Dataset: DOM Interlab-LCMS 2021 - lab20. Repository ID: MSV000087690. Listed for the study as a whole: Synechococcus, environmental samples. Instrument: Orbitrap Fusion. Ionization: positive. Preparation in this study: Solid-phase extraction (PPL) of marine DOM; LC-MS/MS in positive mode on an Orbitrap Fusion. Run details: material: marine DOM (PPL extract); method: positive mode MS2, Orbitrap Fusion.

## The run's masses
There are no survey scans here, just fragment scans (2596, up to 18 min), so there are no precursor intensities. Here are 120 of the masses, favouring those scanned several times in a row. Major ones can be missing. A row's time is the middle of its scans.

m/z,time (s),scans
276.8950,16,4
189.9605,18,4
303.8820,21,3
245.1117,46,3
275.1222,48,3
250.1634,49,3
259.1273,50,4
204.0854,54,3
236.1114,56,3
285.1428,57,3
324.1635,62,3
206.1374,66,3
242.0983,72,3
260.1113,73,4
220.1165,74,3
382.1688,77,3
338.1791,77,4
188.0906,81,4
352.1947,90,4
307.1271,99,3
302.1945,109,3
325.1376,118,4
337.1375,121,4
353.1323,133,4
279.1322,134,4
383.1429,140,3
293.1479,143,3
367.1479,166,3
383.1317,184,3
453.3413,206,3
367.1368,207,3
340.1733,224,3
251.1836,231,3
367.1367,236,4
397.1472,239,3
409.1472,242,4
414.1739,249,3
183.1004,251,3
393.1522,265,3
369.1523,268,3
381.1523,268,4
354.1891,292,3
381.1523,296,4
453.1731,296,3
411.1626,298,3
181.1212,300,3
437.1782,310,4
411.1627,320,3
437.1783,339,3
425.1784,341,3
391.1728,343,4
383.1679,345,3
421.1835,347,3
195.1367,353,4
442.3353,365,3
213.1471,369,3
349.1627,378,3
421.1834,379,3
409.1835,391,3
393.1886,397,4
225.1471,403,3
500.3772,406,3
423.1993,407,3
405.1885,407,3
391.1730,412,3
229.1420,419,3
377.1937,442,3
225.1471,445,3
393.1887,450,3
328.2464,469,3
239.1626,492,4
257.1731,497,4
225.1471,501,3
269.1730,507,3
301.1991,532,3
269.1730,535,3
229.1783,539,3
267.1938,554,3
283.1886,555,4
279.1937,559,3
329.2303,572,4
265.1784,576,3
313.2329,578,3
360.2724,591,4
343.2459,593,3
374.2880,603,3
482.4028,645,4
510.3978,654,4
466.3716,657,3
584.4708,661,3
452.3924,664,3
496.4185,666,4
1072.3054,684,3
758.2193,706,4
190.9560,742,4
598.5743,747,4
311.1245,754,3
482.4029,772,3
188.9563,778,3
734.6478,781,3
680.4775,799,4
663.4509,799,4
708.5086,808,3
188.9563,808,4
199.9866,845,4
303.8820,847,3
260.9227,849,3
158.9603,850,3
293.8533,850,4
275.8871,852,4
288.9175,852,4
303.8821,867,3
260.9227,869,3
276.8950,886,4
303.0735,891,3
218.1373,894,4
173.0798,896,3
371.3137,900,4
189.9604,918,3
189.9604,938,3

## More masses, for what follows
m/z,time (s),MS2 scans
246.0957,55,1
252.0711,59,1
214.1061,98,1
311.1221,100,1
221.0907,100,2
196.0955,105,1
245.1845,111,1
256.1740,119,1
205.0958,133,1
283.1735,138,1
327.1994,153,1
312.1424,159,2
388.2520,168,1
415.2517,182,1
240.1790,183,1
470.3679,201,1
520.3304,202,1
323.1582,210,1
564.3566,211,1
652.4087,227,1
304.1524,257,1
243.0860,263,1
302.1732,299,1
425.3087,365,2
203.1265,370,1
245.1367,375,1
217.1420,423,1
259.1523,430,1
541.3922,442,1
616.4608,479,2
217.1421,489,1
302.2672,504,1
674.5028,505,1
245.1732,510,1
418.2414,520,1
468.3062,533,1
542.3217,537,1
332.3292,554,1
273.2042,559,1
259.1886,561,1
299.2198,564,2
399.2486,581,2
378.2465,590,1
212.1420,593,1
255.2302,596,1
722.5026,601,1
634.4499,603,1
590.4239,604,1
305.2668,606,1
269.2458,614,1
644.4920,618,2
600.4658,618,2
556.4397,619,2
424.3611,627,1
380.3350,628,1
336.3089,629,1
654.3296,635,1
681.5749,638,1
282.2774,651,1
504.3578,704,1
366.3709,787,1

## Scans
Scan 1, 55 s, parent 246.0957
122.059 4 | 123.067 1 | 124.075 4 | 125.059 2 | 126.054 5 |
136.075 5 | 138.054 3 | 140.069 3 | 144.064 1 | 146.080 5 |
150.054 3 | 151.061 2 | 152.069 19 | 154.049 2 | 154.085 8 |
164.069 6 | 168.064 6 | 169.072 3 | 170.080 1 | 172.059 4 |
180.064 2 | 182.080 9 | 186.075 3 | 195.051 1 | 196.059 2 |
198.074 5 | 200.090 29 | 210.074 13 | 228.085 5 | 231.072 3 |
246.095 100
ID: [M+H]+ of C10H15NO6; best candidate, uncertain: Mycosporine glycine, COC1=C(NCC(=O)O)CC(O)(CO)CC1=O. Likely class: Carboxylic acids and derivatives.
Chance of each structure for C10H15NO6 [M+H]+:
53% Mycosporine glycine, COC1=C(NCC(=O)O)CC(O)(CO)CC1=O
47% other
Assigned peaks:
122.059: C7H8NO+ (loss of C3H8O5)
124.075: C7H10NO+ (loss of C3H6O5)
125.059: C7H9O2+ (loss of C3H7NO4)
126.054: C6H8NO2+ (loss of C4H8O4)
136.075: C8H10NO+ (loss of C2H6O5)
138.054: C7H8NO2+ (loss of C3H8O4)
140.069: C7H10NO2+ (loss of C3H6O4)
144.064: C6H10NO3+ (loss of C4H6O3)
146.080: C6H12NO3+ (loss of C4H4O3)
150.054: C8H8NO2+
152.069: C8H10NO2+ (loss of C2H6O4)
154.049: C7H8NO3+ (loss of C3H8O3)
154.085: C8H12NO2+ (loss of C2H4O4)
164.069: C9H10NO2+
168.064: C8H10NO3+ (loss of C2H6O3)
170.080: C8H12NO3+ (loss of C2H4O3)
172.059: C7H10NO4+ (loss of C3H6O2)
180.064: C9H10NO3+
182.080: C9H12NO3+ (loss of CH2O2 + H2O)
186.075: C8H12NO4+ (loss of C2H4O2)
196.059: C9H10NO4+
198.074: C9H12NO4+ (loss of CH4O2)
200.090: C9H14NO4+ (loss of CH2O2)
210.074: C10H12NO4+ (loss of 2 H2O)
228.085: C10H14NO5+ (loss of H2O)
231.072: C9H13NO6+•
246.095: C10H16NO6+ precursor

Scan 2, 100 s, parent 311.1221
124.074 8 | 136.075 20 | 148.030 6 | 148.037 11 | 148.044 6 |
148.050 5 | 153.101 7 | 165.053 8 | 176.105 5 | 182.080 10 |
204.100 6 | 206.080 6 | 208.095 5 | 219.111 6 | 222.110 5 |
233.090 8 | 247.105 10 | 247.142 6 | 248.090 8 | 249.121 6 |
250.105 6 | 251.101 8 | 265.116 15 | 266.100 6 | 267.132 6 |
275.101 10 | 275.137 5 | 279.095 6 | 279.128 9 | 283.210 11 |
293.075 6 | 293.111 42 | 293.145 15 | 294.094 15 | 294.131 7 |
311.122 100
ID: [M+H]+ of C14H18N2O6; a weak lead is NC(=O)CCC(NC(Cc1ccc(O)cc1)C(=O)O)C(=O)O or something close to it. Likely class: Carboxylic acids and derivatives.
Chance of each structure for C14H18N2O6 [M+H]+:
16% NC(=O)CCC(NC(Cc1ccc(O)cc1)C(=O)O)C(=O)O
84% other
Assigned peaks:
124.074: C7H10NO+ (loss of C7H9NO5)
136.075: C8H10NO+ (loss of C6H9NO5)
148.050: C9H8O2+•
153.101: C8H13N2O+ (loss of C6H6O5)
165.053: C9H9O3+ (loss of C5H10N2O3)
176.105: C11H14NO+ (loss of C3H5NO5)
182.080: C9H12NO3+ (loss of C5H7NO3)
204.100: C12H14NO2+ (loss of C2H5NO4)
206.080: C11H12NO3+ (loss of C3H7NO3)
208.095: C11H14NO3+ (loss of C3H5NO3)
219.111: C12H15N2O2+ (loss of C2H4O4)
222.110: C12H16NO3+ (loss of C2H3NO3)
233.090: C12H13N2O3+ (loss of C2H6O3)
247.105: C13H15N2O3+ (loss of CH2O2 + H2O)
248.090: C13H14NO4+ (loss of CH5NO2)
249.121: C13H17N2O3+ (loss of CH2O3)
250.105: C13H16NO4+ (loss of CH3NO2)
251.101: C12H15N2O4+ (loss of C2H4O2)
265.116: C13H17N2O4+ (loss of CH2O2)
266.100: C13H16NO5+ (loss of CH3NO)
267.132: C13H19N2O4+ (loss of CO2)
275.101: C14H15N2O4+ (loss of 2 H2O)
279.095: C13H15N2O5+ (loss of CH4O)
293.111: C14H17N2O5+ (loss of H2O)
294.094: C14H16NO6+ (loss of NH3)
311.122: C14H19N2O6+ precursor

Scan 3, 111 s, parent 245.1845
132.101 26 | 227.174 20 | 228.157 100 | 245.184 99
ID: [M+H]+ of C12H24N2O3; best candidate, uncertain: N-(6-aminohexanoyl)-6-aminohexanoic acid, NCCCCCC(=O)NCCCCCC(=O)O.
Chance of each structure for C12H24N2O3 [M+H]+:
68% N-(6-aminohexanoyl)-6-aminohexanoic acid, NCCCCCC(=O)NCCCCCC(=O)O
32% other
Assigned peaks:
132.101: C6H14NO2+ (loss of C6H11NO)
227.174: C12H23N2O2+ (loss of H2O)
228.157: C12H22NO3+ (loss of NH3)
245.184: C12H25N2O3+ precursor

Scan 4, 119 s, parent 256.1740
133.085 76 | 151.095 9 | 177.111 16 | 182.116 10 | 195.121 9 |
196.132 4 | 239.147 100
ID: [M+NH4]+ of C10H22O6; best candidate, uncertain: pentaethylene glycol, OCCOCCOCCOCCOCCO.
Chance of each structure for C10H22O6 [M+NH4]+:
69% pentaethylene glycol, OCCOCCOCCOCCOCCO
31% other
Assigned peaks:
133.085: C6H13O3+
151.095: C6H15O4+ (loss of C4H11NO2)
177.111: C8H17O4+
195.121: C8H19O5+ (loss of C2H7NO)
239.147: C10H23O6+ (loss of NH3)

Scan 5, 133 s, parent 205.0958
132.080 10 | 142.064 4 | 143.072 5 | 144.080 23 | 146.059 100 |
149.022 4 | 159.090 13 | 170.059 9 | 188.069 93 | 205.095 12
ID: [M+H]+ of Tryptophan (C11H12N2O2); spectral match. NC(Cc1c[nH]c2ccccc12)C(=O)O The spectrum does not separate it from O=C(O)CNCc1c[nH]c2ccccc12. Belongs to Indoles and derivatives.
Assigned peaks:
132.080: C9H10N+ (loss of C2H3NO2)
142.064: C10H8N+ (loss of CH5NO2)
144.080: C10H10N+ (loss of CH3NO2)
146.059: C9H8NO+ (loss of C2H5NO)
159.090: C10H11N2+ (loss of CH2O2)
170.059: C11H8NO+ (loss of H2O + NH3)
188.069: C11H10NO2+ (loss of NH3)
205.095: C11H13N2O2+ precursor

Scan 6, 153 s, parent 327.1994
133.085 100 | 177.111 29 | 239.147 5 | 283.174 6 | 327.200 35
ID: Likely heptaethylene glycol, OCCOCCOCCOCCOCCOCCOCCO (C14H30O8, [M+H]+). Likely class: Organooxygen compounds.
Chance of each structure for C14H30O8 [M+H]+:
88% heptaethylene glycol, OCCOCCOCCOCCOCCOCCOCCO
12% other
Assigned peaks:
133.085: C6H13O3+ (piece *CCOCCOCCO)
177.111: C8H17O4+ (piece *CCOCCOCCOCCO)
239.147: C10H23O6+ (piece *OCCOCCOCCOCCOCCO)
283.174: C12H27O7+ (loss of C2H4O)
327.200: C14H31O8+ precursor

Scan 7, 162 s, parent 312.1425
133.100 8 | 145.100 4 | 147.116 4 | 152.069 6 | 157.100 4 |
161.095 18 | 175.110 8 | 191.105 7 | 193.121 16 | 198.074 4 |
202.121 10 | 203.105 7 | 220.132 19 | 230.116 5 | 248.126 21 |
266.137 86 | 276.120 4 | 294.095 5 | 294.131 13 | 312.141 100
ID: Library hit: 3-Pyrrolidineacetic acid, 2-carboxy-4-[(1Z,3E,5R)-5-carboxy-1-methyl-1,3-hexadien-1-yl]-, (2S,3S,4S)-; C15H21NO6; [M+H]+; CC(=CC=CC(C)C(=O)O)C1CNC(C(=O)O)C1CC(=O)O. Compound class: Carboxylic acids and derivatives.
Assigned peaks:
133.100: C10H13+ (loss of C5H9NO6)
145.100: C11H13+ (loss of C4H9NO6)
147.116: C11H15+ (loss of C4H7NO6)
152.069: C8H10NO2+ (loss of C7H12O4)
157.100: C12H13+ (loss of C3H9NO6)
161.095: C11H13O+ (loss of C4H9NO5)
175.110: C12H15O+ (loss of C3H7NO5)
191.105: C12H15O2+ (loss of C3H7NO4)
193.121: C12H17O2+ (loss of C3H5NO4)
198.074: C9H12NO4+ (loss of C6H10O2)
202.121: C13H16NO+ (loss of C2H6O5)
203.105: C13H15O2+ (loss of C2H7NO4)
220.132: C13H18NO2+ (loss of C2H4O4)
230.116: C14H16NO2+
248.126: C14H18NO3+ (loss of CH2O2 + H2O)
266.137: C14H20NO4+ (loss of CH2O2)
276.120: C15H18NO4+ (loss of 2 H2O)
294.131: C15H20NO5+ (loss of H2O)
312.141: C15H22NO6+ precursor

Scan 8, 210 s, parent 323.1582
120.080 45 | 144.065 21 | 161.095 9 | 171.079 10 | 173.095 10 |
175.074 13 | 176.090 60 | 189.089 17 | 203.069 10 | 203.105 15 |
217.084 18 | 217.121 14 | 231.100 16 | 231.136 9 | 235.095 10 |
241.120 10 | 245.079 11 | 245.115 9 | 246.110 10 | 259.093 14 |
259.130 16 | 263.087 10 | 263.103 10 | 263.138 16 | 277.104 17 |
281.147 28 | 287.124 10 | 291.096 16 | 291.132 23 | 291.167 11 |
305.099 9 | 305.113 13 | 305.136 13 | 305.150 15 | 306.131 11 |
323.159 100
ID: [M+H]+ of C16H22N2O5; a weak lead is COC(=O)CCC(NC(=O)C(N)Cc1ccccc1)C(=O)OC or something close to it.
Assigned peaks:
120.080: C8H10N+
144.065: C6H10NO3+ (loss of C10H13NO2)
161.095: C11H13O+ (loss of C5H10N2O4)
171.079: C12H11O+ (loss of C4H12N2O4)
173.095: C12H13O+ (loss of C4H10N2O4)
175.074: C11H11O2+ (loss of C5H12N2O3)
176.090: C7H14NO4+ (loss of C9H9NO)
189.089: C12H13O2+ (loss of C4H10N2O3)
203.069: C12H11O3+ (loss of C4H12N2O2)
203.105: C13H15O2+ (loss of C3H8N2O3)
217.084: C13H13O3+ (loss of C3H10N2O2)
217.121: C14H17O2+ (loss of C2H6N2O3)
231.100: C14H15O3+ (loss of C2H8N2O2)
231.136: C15H19O2+ (loss of CH4N2O3)
235.095: C13H15O4+ (loss of C3H8N2O)
245.079: C14H13O4+
245.115: C15H17O3+ (loss of CH6N2O2)
246.110: C14H16NO3+ (loss of C2H7NO2)
281.147: C14H21N2O4+ (loss of C2H2O)
291.132: C15H19N2O4+ (loss of CH4O)
306.131: C16H20NO5+ (loss of NH3)
323.159: C16H23N2O5+ precursor

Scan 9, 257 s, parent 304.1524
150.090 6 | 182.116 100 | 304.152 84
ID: Likely Cocaine, COC(=O)C1C(OC(=O)c2ccccc2)CC2CCC1N2C (C17H21NO4, [M+H]+). Likely class: Benzene and substituted derivatives.
Chance of each structure for C17H21NO4 [M+H]+:
84% Cocaine, COC(=O)C1C(OC(=O)c2ccccc2)CC2CCC1N2C
16% other
Assigned peaks:
150.090: C9H12NO+ (loss of C8H10O3)
182.116: C10H16NO2+ (piece *C1CC2CCC(C1C(=O)OC)N2C)
304.152: C17H22NO4+ precursor

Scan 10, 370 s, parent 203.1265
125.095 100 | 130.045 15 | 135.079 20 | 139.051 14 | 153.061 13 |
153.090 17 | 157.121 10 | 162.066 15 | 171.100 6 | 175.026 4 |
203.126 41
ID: [M+H]+ of C10H18O4; a weak lead is COC(=O)CCCCCCCC(=O)O or something close to it.
Chance of each structure for C10H18O4 [M+H]+:
21% COC(=O)CCCCCCCC(=O)O
9% Sebacic acid, O=C(O)CCCCCCCCC(=O)O
70% other
Assigned peaks:
125.095: C8H13O+ (loss of C2H6O3)
135.079: C9H11O+
153.090: C9H13O2+
157.121: C9H17O2+ (loss of CH2O2)
171.100: C9H15O3+ (loss of CH4O)
203.126: C10H19O4+ precursor

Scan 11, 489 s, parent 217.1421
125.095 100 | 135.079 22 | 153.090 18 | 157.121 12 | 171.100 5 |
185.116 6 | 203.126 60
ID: [M+H]+ of C11H20O4; best candidate, uncertain: Dimethyl azelate, COC(=O)CCCCCCCC(=O)OC. Likely class: Fatty Acyls.
Chance of each structure for C11H20O4 [M+H]+:
66% Dimethyl azelate, COC(=O)CCCCCCCC(=O)OC
4% 10-Methoxy-10-oxodecanoic acid, COC(=O)CCCCCCCCC(=O)O
30% other
Assigned peaks:
125.095: C8H13O+ (loss of C3H8O3)
135.079: C9H11O+
153.090: C9H13O2+
157.121: C9H17O2+ (loss of C2H4O2)
171.100: C9H15O3+ (loss of C2H6O)
185.116: C10H17O3+ (loss of CH4O)
203.126: C10H19O4+ (loss of CH2)

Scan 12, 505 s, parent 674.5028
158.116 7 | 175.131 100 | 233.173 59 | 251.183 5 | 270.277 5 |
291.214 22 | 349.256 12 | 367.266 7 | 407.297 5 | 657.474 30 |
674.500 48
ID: [M+NH4]+ of C33H68O12; a weak lead is PPG (11), CC(O)COC(C)COC(C)COC(C)COC(C)COC(C)COC(C)COC(C)COC(C)COC(C)COC(C)CO or something close to it.
Chance of each structure for C33H68O12 [M+NH4]+:
28% PPG (11), CC(O)COC(C)COC(C)COC(C)COC(C)COC(C)COC(C)COC(C)COC(C)COC(C)COC(C)CO
72% other
Assigned peaks:
158.116: C8H16NO2+
175.131: C9H19O3+
233.173: C12H25O4+
251.183: C12H27O5+
270.277: C17H36NO+
291.214: C15H31O5+
349.256: C18H37O6+
367.266: C18H39O7+
657.474: C33H69O12+ (loss of NH3)
674.500: C33H72NO12+ precursor

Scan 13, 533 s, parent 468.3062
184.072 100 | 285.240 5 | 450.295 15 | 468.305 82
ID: C22H46NO7P, [M+H]+: LPC 14:0 or an isomer (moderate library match). Belongs to lysophosphatidylcholine.
Assigned peaks:
184.072: C5H15NO4P+
285.240: C17H33O3+ (loss of C5H14NO4P)
450.295: C22H45NO6P+ (loss of H2O)
468.305: C22H47NO7P+ precursor

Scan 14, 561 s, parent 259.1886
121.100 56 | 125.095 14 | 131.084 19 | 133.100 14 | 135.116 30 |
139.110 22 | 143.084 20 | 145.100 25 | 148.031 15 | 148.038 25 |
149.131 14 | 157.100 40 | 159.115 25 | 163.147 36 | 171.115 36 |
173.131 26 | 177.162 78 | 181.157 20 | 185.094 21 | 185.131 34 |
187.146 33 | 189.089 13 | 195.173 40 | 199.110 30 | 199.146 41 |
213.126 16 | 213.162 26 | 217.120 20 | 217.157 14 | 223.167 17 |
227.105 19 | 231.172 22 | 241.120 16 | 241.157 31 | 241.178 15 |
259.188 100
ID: [M+H]+ of C14H26O4; a weak lead is Tetradecanedioic acid, O=C(O)CCCCCCCCCCCCC(=O)O or something close to it.
Chance of each structure for C14H26O4 [M+H]+:
10% Tetradecanedioic acid, O=C(O)CCCCCCCCCCCCC(=O)O
90% other
Assigned peaks:
121.100: C9H13+
125.095: C8H13O+ (loss of C6H14O3)
131.084: C10H11+
133.100: C10H13+
135.116: C10H15+
139.110: C9H15O+ (loss of C5H12O3)
143.084: C11H11+
145.100: C11H13+
149.131: C11H17+
157.100: C12H13+
159.115: C12H15+
163.147: C12H19+
171.115: C13H15+
173.131: C13H17+
177.162: C13H21+
181.157: C12H21O+ (loss of C2H6O3)
187.146: C14H19+
195.173: C13H23O+ (loss of CH2O2 + H2O)
223.167: C14H23O2+ (loss of 2 H2O)
241.178: C14H25O3+ (loss of H2O)
259.188: C14H27O4+ precursor

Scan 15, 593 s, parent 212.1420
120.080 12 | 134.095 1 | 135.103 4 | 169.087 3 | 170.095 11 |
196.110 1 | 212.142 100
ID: [M+H]+ of C15H17N; best candidate, uncertain: N-phenyl-4-propan-2-ylaniline, CC(C)c1ccc(Nc2ccccc2)cc1. Likely class: Benzene and substituted derivatives.
Chance of each structure for C15H17N [M+H]+:
69% N-phenyl-4-propan-2-ylaniline, CC(C)c1ccc(Nc2ccccc2)cc1
31% other
Assigned peaks:
120.080: C8H10N+ (loss of C7H8)
134.095: C9H12N+ (loss of C6H6)
135.103: C9H13N+•
169.087: C12H11N+•
170.095: C12H12N+ (loss of C3H6)
196.110: C14H14N+ (loss of CH4)
212.142: C15H18N+ precursor

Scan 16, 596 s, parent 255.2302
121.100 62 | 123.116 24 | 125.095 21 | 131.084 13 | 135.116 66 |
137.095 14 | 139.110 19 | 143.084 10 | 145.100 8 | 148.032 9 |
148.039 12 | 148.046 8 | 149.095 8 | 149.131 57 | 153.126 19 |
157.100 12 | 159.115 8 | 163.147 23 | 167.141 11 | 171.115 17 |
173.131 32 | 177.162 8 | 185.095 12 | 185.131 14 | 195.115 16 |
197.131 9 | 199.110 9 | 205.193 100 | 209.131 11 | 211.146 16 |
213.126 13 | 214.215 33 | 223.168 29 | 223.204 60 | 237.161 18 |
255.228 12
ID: Tentatively the lipid FA 15:1 methyl ester (C16H30O2, [M+H]+).
Assigned peaks:
121.100: C9H13+
123.116: C9H15+ (loss of C7H16O2)
125.095: C8H13O+ (loss of C8H18O)
135.116: C10H15+
137.095: C9H13O+
139.110: C9H15O+ (loss of C7H16O)
153.126: C10H17O+ (loss of C6H14O)
167.141: C11H19O+ (loss of C5H12O)
177.162: C13H21+
205.193: C15H25+
223.204: C15H27O+ (loss of CH4O)
255.228: C16H31O2+ precursor

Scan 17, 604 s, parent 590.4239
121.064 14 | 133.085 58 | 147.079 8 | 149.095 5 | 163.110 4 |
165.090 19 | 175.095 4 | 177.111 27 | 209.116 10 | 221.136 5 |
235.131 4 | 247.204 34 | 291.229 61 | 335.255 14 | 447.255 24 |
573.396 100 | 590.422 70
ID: [M+NH4]+ of C31H56O9; a weak lead is CCCCCCCCCc1ccc(OCCOCCOCCOCCOCCOCCOCCOCCO)cc1 or something close to it. Likely class: Benzene and substituted derivatives.
Chance of each structure for C31H56O9 [M+NH4]+:
19% CCCCCCC(C)(C)c1ccc(OCCOCCOCCOCCOCCOCCOCCOCCO)cc1
19% CCCCCCCCCc1ccc(OCCOCCOCCOCCOCCOCCOCCOCCO)cc1
62% other
Assigned peaks:
121.064: C8H9O+
147.079: C10H11O+
149.095: C10H13O+
163.110: C11H15O+
165.090: C10H13O2+
175.095: C8H15O4+
209.116: C12H17O3+
235.131: C14H19O3+
247.204: C17H27O+
291.229: C19H31O2+
447.255: C22H39O9+ (loss of C9H21N)
573.396: C31H57O9+ (loss of NH3)
590.422: C31H60NO9+ precursor

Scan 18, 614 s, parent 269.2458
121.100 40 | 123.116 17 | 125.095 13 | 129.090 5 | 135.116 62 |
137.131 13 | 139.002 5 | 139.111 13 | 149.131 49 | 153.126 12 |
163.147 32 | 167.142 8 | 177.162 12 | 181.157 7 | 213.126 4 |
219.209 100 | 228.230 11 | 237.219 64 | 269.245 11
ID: Tentatively the lipid FA 16:1 methyl ester (C17H32O2, [M+H]+).
Assigned peaks:
121.100: C9H13+
123.116: C9H15+ (loss of C8H18O2)
125.095: C8H13O+ (loss of C9H20O)
129.090: C7H13O2+ (loss of C10H20)
135.116: C10H15+
137.131: C10H17+ (loss of C7H16O2)
139.111: C9H15O+ (loss of C8H18O)
153.126: C10H17O+ (loss of C7H16O)
167.142: C11H19O+ (loss of C6H14O)
181.157: C12H21O+ (loss of C5H12O)
219.209: C16H27+
237.219: C16H29O+ (loss of CH4O)
269.245: C17H33O2+ precursor

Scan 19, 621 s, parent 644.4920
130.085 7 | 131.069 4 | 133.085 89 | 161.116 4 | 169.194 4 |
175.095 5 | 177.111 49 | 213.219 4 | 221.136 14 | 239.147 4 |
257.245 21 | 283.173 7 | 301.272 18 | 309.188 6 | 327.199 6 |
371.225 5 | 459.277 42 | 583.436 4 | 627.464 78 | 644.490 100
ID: [M+NH4]+ of C32H66O11; a weak lead is CCCCCCCCCCCCOCCOCCOCCOCCOCCOCCOCCOCCOCCOCCO or something close to it. Likely class: Organooxygen compounds.
Assigned peaks:
131.069: C6H11O3+
133.085: C6H13O3+
161.116: C8H17O3+
169.194: C12H25+
175.095: C8H15O4+
177.111: C8H17O4+
213.219: C14H29O+
221.136: C10H21O5+
239.147: C10H23O6+
257.245: C16H33O2+
283.173: C12H27O7+
301.272: C18H37O3+
309.188: C14H29O7+
327.199: C14H31O8+
371.225: C16H35O9+
459.277: C20H43O11+ (loss of C12H27N)
583.436: C30H63O10+ (loss of C2H7NO)
627.464: C32H67O11+ (loss of NH3)
644.490: C32H70NO11+ precursor

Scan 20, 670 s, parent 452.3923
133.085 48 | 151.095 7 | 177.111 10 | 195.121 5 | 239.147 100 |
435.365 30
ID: [M+NH4]+ of C24H50O6; a weak lead is CCCCCCCCCCCCCCOCCOCCOCCOCCOCCO or something close to it. Likely class: Organooxygen compounds.
Chance of each structure for C24H50O6 [M+NH4]+:
43% CCCCCCCCCCCCCCOCCOCCOCCOCCOCCO
5% CCCCCCCCCCCCC(C)OCCOCCOCCOCCOCCO (in silico)
52% other
Assigned peaks:
151.095: C6H15O4+
195.121: C8H19O5+
239.147: C10H23O6+
435.365: C24H51O6+ (loss of NH3)

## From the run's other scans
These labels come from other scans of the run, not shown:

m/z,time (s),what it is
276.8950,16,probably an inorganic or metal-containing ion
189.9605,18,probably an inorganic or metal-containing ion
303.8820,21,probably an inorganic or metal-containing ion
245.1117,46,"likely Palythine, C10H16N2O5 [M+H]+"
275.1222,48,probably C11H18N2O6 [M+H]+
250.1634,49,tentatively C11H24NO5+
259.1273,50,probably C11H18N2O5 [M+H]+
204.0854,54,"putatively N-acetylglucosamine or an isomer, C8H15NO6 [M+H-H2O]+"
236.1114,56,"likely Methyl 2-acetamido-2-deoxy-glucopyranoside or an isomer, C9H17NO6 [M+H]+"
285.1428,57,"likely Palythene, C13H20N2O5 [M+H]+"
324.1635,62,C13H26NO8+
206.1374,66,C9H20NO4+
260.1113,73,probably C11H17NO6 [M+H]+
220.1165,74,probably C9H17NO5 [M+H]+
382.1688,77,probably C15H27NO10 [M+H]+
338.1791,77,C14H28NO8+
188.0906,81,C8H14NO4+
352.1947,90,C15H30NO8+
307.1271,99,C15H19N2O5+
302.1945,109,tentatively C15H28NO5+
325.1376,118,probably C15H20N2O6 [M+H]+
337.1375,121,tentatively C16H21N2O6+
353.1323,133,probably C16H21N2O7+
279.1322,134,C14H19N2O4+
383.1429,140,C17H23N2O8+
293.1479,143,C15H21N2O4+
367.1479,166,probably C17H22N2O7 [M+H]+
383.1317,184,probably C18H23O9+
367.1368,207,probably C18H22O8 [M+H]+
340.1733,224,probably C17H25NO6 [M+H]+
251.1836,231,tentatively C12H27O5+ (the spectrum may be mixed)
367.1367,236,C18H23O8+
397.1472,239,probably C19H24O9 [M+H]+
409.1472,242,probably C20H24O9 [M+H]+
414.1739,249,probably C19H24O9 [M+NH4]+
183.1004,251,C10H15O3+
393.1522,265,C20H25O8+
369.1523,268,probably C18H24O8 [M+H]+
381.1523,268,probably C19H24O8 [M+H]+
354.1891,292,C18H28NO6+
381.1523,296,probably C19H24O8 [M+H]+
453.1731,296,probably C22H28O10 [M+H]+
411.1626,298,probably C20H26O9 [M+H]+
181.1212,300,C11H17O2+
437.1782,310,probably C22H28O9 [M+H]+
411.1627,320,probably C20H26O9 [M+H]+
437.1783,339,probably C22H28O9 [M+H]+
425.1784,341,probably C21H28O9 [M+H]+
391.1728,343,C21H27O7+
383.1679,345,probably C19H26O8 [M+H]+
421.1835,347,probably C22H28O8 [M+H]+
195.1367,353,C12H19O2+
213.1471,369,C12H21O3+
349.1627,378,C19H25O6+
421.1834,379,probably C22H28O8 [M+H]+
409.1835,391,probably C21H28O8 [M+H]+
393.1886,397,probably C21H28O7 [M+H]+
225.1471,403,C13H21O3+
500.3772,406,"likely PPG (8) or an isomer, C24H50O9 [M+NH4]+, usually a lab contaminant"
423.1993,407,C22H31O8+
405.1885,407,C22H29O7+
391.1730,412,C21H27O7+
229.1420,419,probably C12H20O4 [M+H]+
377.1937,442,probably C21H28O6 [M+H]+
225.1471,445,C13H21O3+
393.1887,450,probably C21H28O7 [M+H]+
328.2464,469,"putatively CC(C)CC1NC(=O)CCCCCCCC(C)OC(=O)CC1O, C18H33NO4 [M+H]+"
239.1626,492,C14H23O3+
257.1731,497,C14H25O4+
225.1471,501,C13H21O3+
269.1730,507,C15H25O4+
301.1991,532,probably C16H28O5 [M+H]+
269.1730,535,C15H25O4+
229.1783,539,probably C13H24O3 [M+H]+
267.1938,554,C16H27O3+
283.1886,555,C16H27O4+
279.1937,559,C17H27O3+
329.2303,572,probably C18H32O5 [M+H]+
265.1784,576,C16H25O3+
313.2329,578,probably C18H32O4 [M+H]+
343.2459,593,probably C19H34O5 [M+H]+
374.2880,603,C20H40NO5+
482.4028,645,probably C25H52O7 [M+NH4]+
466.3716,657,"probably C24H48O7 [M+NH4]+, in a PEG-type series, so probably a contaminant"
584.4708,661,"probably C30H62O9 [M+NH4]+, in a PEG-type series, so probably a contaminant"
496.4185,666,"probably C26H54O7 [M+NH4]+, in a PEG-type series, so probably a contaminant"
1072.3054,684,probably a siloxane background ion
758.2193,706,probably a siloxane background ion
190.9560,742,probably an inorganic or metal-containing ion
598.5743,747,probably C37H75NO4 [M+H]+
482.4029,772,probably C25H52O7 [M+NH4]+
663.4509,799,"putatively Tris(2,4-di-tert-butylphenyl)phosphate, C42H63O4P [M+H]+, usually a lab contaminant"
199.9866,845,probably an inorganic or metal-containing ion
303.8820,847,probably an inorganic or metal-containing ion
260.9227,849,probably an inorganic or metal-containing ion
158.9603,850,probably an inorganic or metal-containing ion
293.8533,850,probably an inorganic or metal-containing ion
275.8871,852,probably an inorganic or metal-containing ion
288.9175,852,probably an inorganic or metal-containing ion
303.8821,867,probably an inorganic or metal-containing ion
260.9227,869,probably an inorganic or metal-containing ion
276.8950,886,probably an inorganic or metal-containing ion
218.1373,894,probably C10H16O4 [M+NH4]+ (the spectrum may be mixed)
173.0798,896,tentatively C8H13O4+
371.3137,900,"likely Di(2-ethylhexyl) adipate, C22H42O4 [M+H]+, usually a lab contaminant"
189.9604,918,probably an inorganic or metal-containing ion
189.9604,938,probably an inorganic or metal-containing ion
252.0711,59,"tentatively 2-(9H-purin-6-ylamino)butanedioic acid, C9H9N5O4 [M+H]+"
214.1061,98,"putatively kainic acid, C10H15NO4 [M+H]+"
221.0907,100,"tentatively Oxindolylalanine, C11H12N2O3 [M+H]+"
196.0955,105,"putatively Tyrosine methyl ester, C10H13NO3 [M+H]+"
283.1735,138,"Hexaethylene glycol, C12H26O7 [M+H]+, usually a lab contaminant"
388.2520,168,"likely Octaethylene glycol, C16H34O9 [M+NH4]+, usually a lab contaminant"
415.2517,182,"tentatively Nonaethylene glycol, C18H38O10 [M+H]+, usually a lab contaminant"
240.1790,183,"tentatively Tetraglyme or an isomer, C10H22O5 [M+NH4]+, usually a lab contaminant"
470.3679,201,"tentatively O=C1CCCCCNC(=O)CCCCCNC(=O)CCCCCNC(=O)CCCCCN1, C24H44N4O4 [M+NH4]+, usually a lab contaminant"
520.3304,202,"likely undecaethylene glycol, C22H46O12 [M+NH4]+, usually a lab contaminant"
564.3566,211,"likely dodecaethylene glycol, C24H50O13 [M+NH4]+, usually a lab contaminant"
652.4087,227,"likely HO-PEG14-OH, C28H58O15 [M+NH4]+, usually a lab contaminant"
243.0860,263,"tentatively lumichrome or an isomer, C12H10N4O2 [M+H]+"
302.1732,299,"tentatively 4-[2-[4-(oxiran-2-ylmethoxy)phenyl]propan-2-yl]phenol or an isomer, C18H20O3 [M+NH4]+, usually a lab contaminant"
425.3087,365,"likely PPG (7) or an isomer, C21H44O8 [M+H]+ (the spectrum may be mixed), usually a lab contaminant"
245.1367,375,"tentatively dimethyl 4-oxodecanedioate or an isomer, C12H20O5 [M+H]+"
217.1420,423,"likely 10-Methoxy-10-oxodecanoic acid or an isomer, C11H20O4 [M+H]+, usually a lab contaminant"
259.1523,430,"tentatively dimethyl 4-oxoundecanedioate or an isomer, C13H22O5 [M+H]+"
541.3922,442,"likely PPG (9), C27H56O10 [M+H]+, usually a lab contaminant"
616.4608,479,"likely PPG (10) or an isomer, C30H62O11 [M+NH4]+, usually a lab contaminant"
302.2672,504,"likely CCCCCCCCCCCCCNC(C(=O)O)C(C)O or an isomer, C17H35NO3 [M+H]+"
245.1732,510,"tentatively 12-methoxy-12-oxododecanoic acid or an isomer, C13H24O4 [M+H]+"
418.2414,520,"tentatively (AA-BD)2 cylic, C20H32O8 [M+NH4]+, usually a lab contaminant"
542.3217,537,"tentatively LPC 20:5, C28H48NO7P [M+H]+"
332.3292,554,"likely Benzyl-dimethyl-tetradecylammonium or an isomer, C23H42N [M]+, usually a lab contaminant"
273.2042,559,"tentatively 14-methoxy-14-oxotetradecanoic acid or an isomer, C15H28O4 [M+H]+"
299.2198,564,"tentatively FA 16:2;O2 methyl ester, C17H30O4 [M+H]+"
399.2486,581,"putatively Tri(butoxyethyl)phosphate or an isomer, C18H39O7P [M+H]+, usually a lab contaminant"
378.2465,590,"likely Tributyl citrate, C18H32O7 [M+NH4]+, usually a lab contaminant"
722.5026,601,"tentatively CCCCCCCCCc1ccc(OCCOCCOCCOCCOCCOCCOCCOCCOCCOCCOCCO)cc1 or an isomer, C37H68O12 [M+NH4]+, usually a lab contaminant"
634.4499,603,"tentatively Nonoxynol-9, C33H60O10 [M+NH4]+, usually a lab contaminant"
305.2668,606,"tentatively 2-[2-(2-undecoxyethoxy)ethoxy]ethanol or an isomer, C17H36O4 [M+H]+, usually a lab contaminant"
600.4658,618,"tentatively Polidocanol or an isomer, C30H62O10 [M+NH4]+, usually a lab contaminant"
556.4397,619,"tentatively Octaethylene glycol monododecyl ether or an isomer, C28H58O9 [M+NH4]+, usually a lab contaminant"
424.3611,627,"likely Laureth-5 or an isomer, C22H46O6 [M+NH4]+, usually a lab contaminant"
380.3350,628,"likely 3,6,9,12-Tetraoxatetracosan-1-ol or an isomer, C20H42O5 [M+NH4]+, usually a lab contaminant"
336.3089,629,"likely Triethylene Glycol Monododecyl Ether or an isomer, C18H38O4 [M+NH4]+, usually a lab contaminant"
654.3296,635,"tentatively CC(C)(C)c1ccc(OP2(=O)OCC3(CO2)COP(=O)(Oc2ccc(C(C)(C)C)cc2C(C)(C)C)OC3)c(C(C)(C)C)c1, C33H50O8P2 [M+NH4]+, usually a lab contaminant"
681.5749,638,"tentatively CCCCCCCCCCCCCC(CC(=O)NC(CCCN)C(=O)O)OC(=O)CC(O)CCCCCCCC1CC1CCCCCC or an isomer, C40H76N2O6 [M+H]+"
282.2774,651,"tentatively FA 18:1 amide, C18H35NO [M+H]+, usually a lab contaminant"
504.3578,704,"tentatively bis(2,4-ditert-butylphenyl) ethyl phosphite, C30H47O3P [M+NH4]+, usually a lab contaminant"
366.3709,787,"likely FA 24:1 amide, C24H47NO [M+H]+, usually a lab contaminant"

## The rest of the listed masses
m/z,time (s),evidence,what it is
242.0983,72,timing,probably [M+Na]+ of the molecule that gives 220.1165 (C9H17NO5)
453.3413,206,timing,"probably [M+H]+ of the molecule that gives 470.3679 (tentatively O=C1CCCCCNC(=O)CCCCCNC(=O)CCCCCNC(=O)CCCCCN1), usually a lab contaminant"
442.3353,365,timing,"probably [M+NH4]+ of the molecule that gives 425.3087 (likely PPG (7) or an isomer), usually a lab contaminant"
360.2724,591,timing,probably [M+NH4]+ of the molecule that gives 343.2459 (C19H34O5)
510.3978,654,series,"likely a PEG-type polymer or detergent, one of a series 44.026 Da apart in neutral mass"
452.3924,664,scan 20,"tentatively CCCCCCCCCCCCCCOCCOCCOCCOCCOCCO or an isomer, C24H50O6 [M+NH4]+, usually a lab contaminant"
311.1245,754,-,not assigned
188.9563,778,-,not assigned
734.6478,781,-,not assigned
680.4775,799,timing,"probably [M+NH4]+ of the molecule that gives 663.4509 (putatively Tris(2,4-di-tert-butylphenyl)phosphate), usually a lab contaminant"
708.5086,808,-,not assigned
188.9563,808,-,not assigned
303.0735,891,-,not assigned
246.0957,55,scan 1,"tentatively Mycosporine glycine, C10H15NO6 [M+H]+"
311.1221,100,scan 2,"tentatively NC(=O)CCC(NC(Cc1ccc(O)cc1)C(=O)O)C(=O)O or an isomer, C14H18N2O6 [M+H]+"
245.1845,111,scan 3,"tentatively N-(6-aminohexanoyl)-6-aminohexanoic acid, C12H24N2O3 [M+H]+, usually a lab contaminant"
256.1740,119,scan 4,"tentatively pentaethylene glycol, C10H22O6 [M+NH4]+, usually a lab contaminant"
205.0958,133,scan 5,"putatively Tryptophan or an isomer, C11H12N2O2 [M+H]+"
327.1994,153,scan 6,"likely heptaethylene glycol, C14H30O8 [M+H]+, usually a lab contaminant"
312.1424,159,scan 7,"putatively 3-Pyrrolidineacetic acid, 2-carboxy-4-[(1Z,3E,5R)-5-carboxy-1-methyl-1,3-hexadien-1-yl]-, (2S,3S,4S)-, C15H21NO6 [M+H]+"
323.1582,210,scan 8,"tentatively COC(=O)CCC(NC(=O)C(N)Cc1ccccc1)C(=O)OC or an isomer, C16H22N2O5 [M+H]+"
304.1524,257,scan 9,"likely Cocaine, C17H21NO4 [M+H]+"
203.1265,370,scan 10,"tentatively COC(=O)CCCCCCCC(=O)O or an isomer, C10H18O4 [M+H]+"
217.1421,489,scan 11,"tentatively Dimethyl azelate, C11H20O4 [M+H]+"
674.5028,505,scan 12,"tentatively PPG (11) or an isomer, C33H68O12 [M+NH4]+, usually a lab contaminant"
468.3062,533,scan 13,"tentatively LPC 14:0 or an isomer, C22H46NO7P [M+H]+"
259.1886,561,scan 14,"tentatively Tetradecanedioic acid or an isomer, C14H26O4 [M+H]+"
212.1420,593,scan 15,"tentatively N-phenyl-4-propan-2-ylaniline, C15H17N [M+H]+, usually a lab contaminant"
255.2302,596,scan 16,"tentatively FA 15:1 methyl ester, C16H30O2 [M+H]+"
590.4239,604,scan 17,"tentatively CCCCCCCCCc1ccc(OCCOCCOCCOCCOCCOCCOCCOCCO)cc1 or an isomer, C31H56O9 [M+NH4]+, usually a lab contaminant"
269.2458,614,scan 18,"tentatively FA 16:1 methyl ester, C17H32O2 [M+H]+"
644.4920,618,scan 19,"tentatively CCCCCCCCCCCCOCCOCCOCCOCCOCCOCCOCCOCCOCCOCCO or an isomer, C32H66O11 [M+NH4]+, usually a lab contaminant"

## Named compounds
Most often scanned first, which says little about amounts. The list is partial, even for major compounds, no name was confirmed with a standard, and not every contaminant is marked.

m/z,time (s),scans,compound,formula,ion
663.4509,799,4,"putatively Tris(2,4-di-tert-butylphenyl)phosphate, usually a lab contaminant",C42H63O4P,[M+H]+
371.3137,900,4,"likely Di(2-ethylhexyl) adipate, usually a lab contaminant",C22H42O4,[M+H]+
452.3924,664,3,"tentatively CCCCCCCCCCCCCCOCCOCCOCCOCCOCCO or an isomer, usually a lab contaminant",C24H50O6,[M+NH4]+
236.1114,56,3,likely Methyl 2-acetamido-2-deoxy-glucopyranoside or an isomer,C9H17NO6,[M+H]+
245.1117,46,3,likely Palythine,C10H16N2O5,[M+H]+
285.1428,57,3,likely Palythene,C13H20N2O5,[M+H]+
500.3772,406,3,"likely PPG (8) or an isomer, usually a lab contaminant",C24H50O9,[M+NH4]+
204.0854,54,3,putatively N-acetylglucosamine or an isomer,C8H15NO6,[M+H-H2O]+
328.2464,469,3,putatively CC(C)CC1NC(=O)CCCCCCCC(C)OC(=O)CC1O,C18H33NO4,[M+H]+
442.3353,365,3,"likely PPG (7) or an isomer (the spectrum may be mixed), usually a lab contaminant",C21H44O8,probably [M+NH4]+
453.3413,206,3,"tentatively O=C1CCCCCNC(=O)CCCCCNC(=O)CCCCCNC(=O)CCCCCN1, usually a lab contaminant",C24H44N4O4,probably [M+H]+
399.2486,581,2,"putatively Tri(butoxyethyl)phosphate or an isomer, usually a lab contaminant",C18H39O7P,[M+H]+
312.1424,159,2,"putatively 3-Pyrrolidineacetic acid, 2-carboxy-4-[(1Z,3E,5R)-5-carboxy-1-methyl-1,3-hexadien-1-yl]-, (2S,3S,4S)-",C15H21NO6,[M+H]+
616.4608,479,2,"likely PPG (10) or an isomer, usually a lab contaminant",C30H62O11,[M+NH4]+
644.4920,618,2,"tentatively CCCCCCCCCCCCOCCOCCOCCOCCOCCOCCOCCOCCOCCOCCO or an isomer, usually a lab contaminant",C32H66O11,[M+NH4]+
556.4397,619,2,"tentatively Octaethylene glycol monododecyl ether or an isomer, usually a lab contaminant",C28H58O9,[M+NH4]+
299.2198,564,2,tentatively FA 16:2;O2 methyl ester,C17H30O4,[M+H]+
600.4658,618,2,"tentatively Polidocanol or an isomer, usually a lab contaminant",C30H62O10,[M+NH4]+
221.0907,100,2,tentatively Oxindolylalanine,C11H12N2O3,[M+H]+
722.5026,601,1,"tentatively CCCCCCCCCc1ccc(OCCOCCOCCOCCOCCOCCOCCOCCOCCOCCOCCO)cc1 or an isomer, usually a lab contaminant",C37H68O12,[M+NH4]+
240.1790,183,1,"tentatively Tetraglyme or an isomer, usually a lab contaminant",C10H22O5,[M+NH4]+
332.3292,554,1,"likely Benzyl-dimethyl-tetradecylammonium or an isomer, usually a lab contaminant",C23H42N,[M]+
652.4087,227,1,"likely HO-PEG14-OH, usually a lab contaminant",C28H58O15,[M+NH4]+
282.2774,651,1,"tentatively FA 18:1 amide, usually a lab contaminant",C18H35NO,[M+H]+
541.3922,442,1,"likely PPG (9), usually a lab contaminant",C27H56O10,[M+H]+
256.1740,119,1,"tentatively pentaethylene glycol, usually a lab contaminant",C10H22O6,[M+NH4]+
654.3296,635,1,"tentatively CC(C)(C)c1ccc(OP2(=O)OCC3(CO2)COP(=O)(Oc2ccc(C(C)(C)C)cc2C(C)(C)C)OC3)c(C(C)(C)C)c1, usually a lab contaminant",C33H50O8P2,[M+NH4]+
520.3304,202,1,"likely undecaethylene glycol, usually a lab contaminant",C22H46O12,[M+NH4]+
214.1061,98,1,putatively kainic acid,C10H15NO4,[M+H]+
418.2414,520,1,"tentatively (AA-BD)2 cylic, usually a lab contaminant",C20H32O8,[M+NH4]+
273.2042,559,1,tentatively 14-methoxy-14-oxotetradecanoic acid or an isomer,C15H28O4,[M+H]+
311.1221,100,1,tentatively NC(=O)CCC(NC(Cc1ccc(O)cc1)C(=O)O)C(=O)O or an isomer,C14H18N2O6,[M+H]+
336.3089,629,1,"likely Triethylene Glycol Monododecyl Ether or an isomer, usually a lab contaminant",C18H38O4,[M+NH4]+
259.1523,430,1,tentatively dimethyl 4-oxoundecanedioate or an isomer,C13H22O5,[M+H]+
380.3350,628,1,"likely 3,6,9,12-Tetraoxatetracosan-1-ol or an isomer, usually a lab contaminant",C20H42O5,[M+NH4]+
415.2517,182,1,"tentatively Nonaethylene glycol, usually a lab contaminant",C18H38O10,[M+H]+
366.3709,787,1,"likely FA 24:1 amide, usually a lab contaminant",C24H47NO,[M+H]+
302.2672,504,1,likely CCCCCCCCCCCCCNC(C(=O)O)C(C)O or an isomer,C17H35NO3,[M+H]+
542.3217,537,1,tentatively LPC 20:5,C28H48NO7P,[M+H]+
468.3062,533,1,tentatively LPC 14:0 or an isomer,C22H46NO7P,[M+H]+
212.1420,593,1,"tentatively N-phenyl-4-propan-2-ylaniline, usually a lab contaminant",C15H17N,[M+H]+
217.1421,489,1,tentatively Dimethyl azelate,C11H20O4,[M+H]+
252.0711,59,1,tentatively 2-(9H-purin-6-ylamino)butanedioic acid,C9H9N5O4,[M+H]+
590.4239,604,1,"tentatively CCCCCCCCCc1ccc(OCCOCCOCCOCCOCCOCCOCCOCCO)cc1 or an isomer, usually a lab contaminant",C31H56O9,[M+NH4]+
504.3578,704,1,"tentatively bis(2,4-ditert-butylphenyl) ethyl phosphite, usually a lab contaminant",C30H47O3P,[M+NH4]+
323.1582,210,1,tentatively COC(=O)CCC(NC(=O)C(N)Cc1ccccc1)C(=O)OC or an isomer,C16H22N2O5,[M+H]+
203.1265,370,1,tentatively COC(=O)CCCCCCCC(=O)O or an isomer,C10H18O4,[M+H]+
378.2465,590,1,"likely Tributyl citrate, usually a lab contaminant",C18H32O7,[M+NH4]+
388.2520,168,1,"likely Octaethylene glycol, usually a lab contaminant",C16H34O9,[M+NH4]+
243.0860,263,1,tentatively lumichrome or an isomer,C12H10N4O2,[M+H]+
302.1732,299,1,"tentatively 4-[2-[4-(oxiran-2-ylmethoxy)phenyl]propan-2-yl]phenol or an isomer, usually a lab contaminant",C18H20O3,[M+NH4]+
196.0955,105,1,putatively Tyrosine methyl ester,C10H13NO3,[M+H]+
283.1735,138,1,"Hexaethylene glycol, usually a lab contaminant",C12H26O7,[M+H]+
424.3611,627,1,"likely Laureth-5 or an isomer, usually a lab contaminant",C22H46O6,[M+NH4]+
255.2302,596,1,tentatively FA 15:1 methyl ester,C16H30O2,[M+H]+
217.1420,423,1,"likely 10-Methoxy-10-oxodecanoic acid or an isomer, usually a lab contaminant",C11H20O4,[M+H]+
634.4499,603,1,"tentatively Nonoxynol-9, usually a lab contaminant",C33H60O10,[M+NH4]+
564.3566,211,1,"likely dodecaethylene glycol, usually a lab contaminant",C24H50O13,[M+NH4]+
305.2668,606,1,"tentatively 2-[2-(2-undecoxyethoxy)ethoxy]ethanol or an isomer, usually a lab contaminant",C17H36O4,[M+H]+
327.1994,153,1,"likely heptaethylene glycol, usually a lab contaminant",C14H30O8,[M+H]+
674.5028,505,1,"tentatively PPG (11) or an isomer, usually a lab contaminant",C33H68O12,[M+NH4]+
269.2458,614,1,tentatively FA 16:1 methyl ester,C17H32O2,[M+H]+
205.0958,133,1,putatively Tryptophan or an isomer,C11H12N2O2,[M+H]+
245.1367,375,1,tentatively dimethyl 4-oxodecanedioate or an isomer,C12H20O5,[M+H]+
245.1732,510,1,tentatively 12-methoxy-12-oxododecanoic acid or an isomer,C13H24O4,[M+H]+
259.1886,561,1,tentatively Tetradecanedioic acid or an isomer,C14H26O4,[M+H]+
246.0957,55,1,tentatively Mycosporine glycine,C10H15NO6,[M+H]+
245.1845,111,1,"tentatively N-(6-aminohexanoyl)-6-aminohexanoic acid, usually a lab contaminant",C12H24N2O3,[M+H]+
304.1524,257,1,likely Cocaine,C17H21NO4,[M+H]+
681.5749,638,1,tentatively CCCCCCCCCCCCCC(CC(=O)NC(CCCN)C(=O)O)OC(=O)CC(O)CCCCCCCC1CC1CCCCCC or an isomer,C40H76N2O6,[M+H]+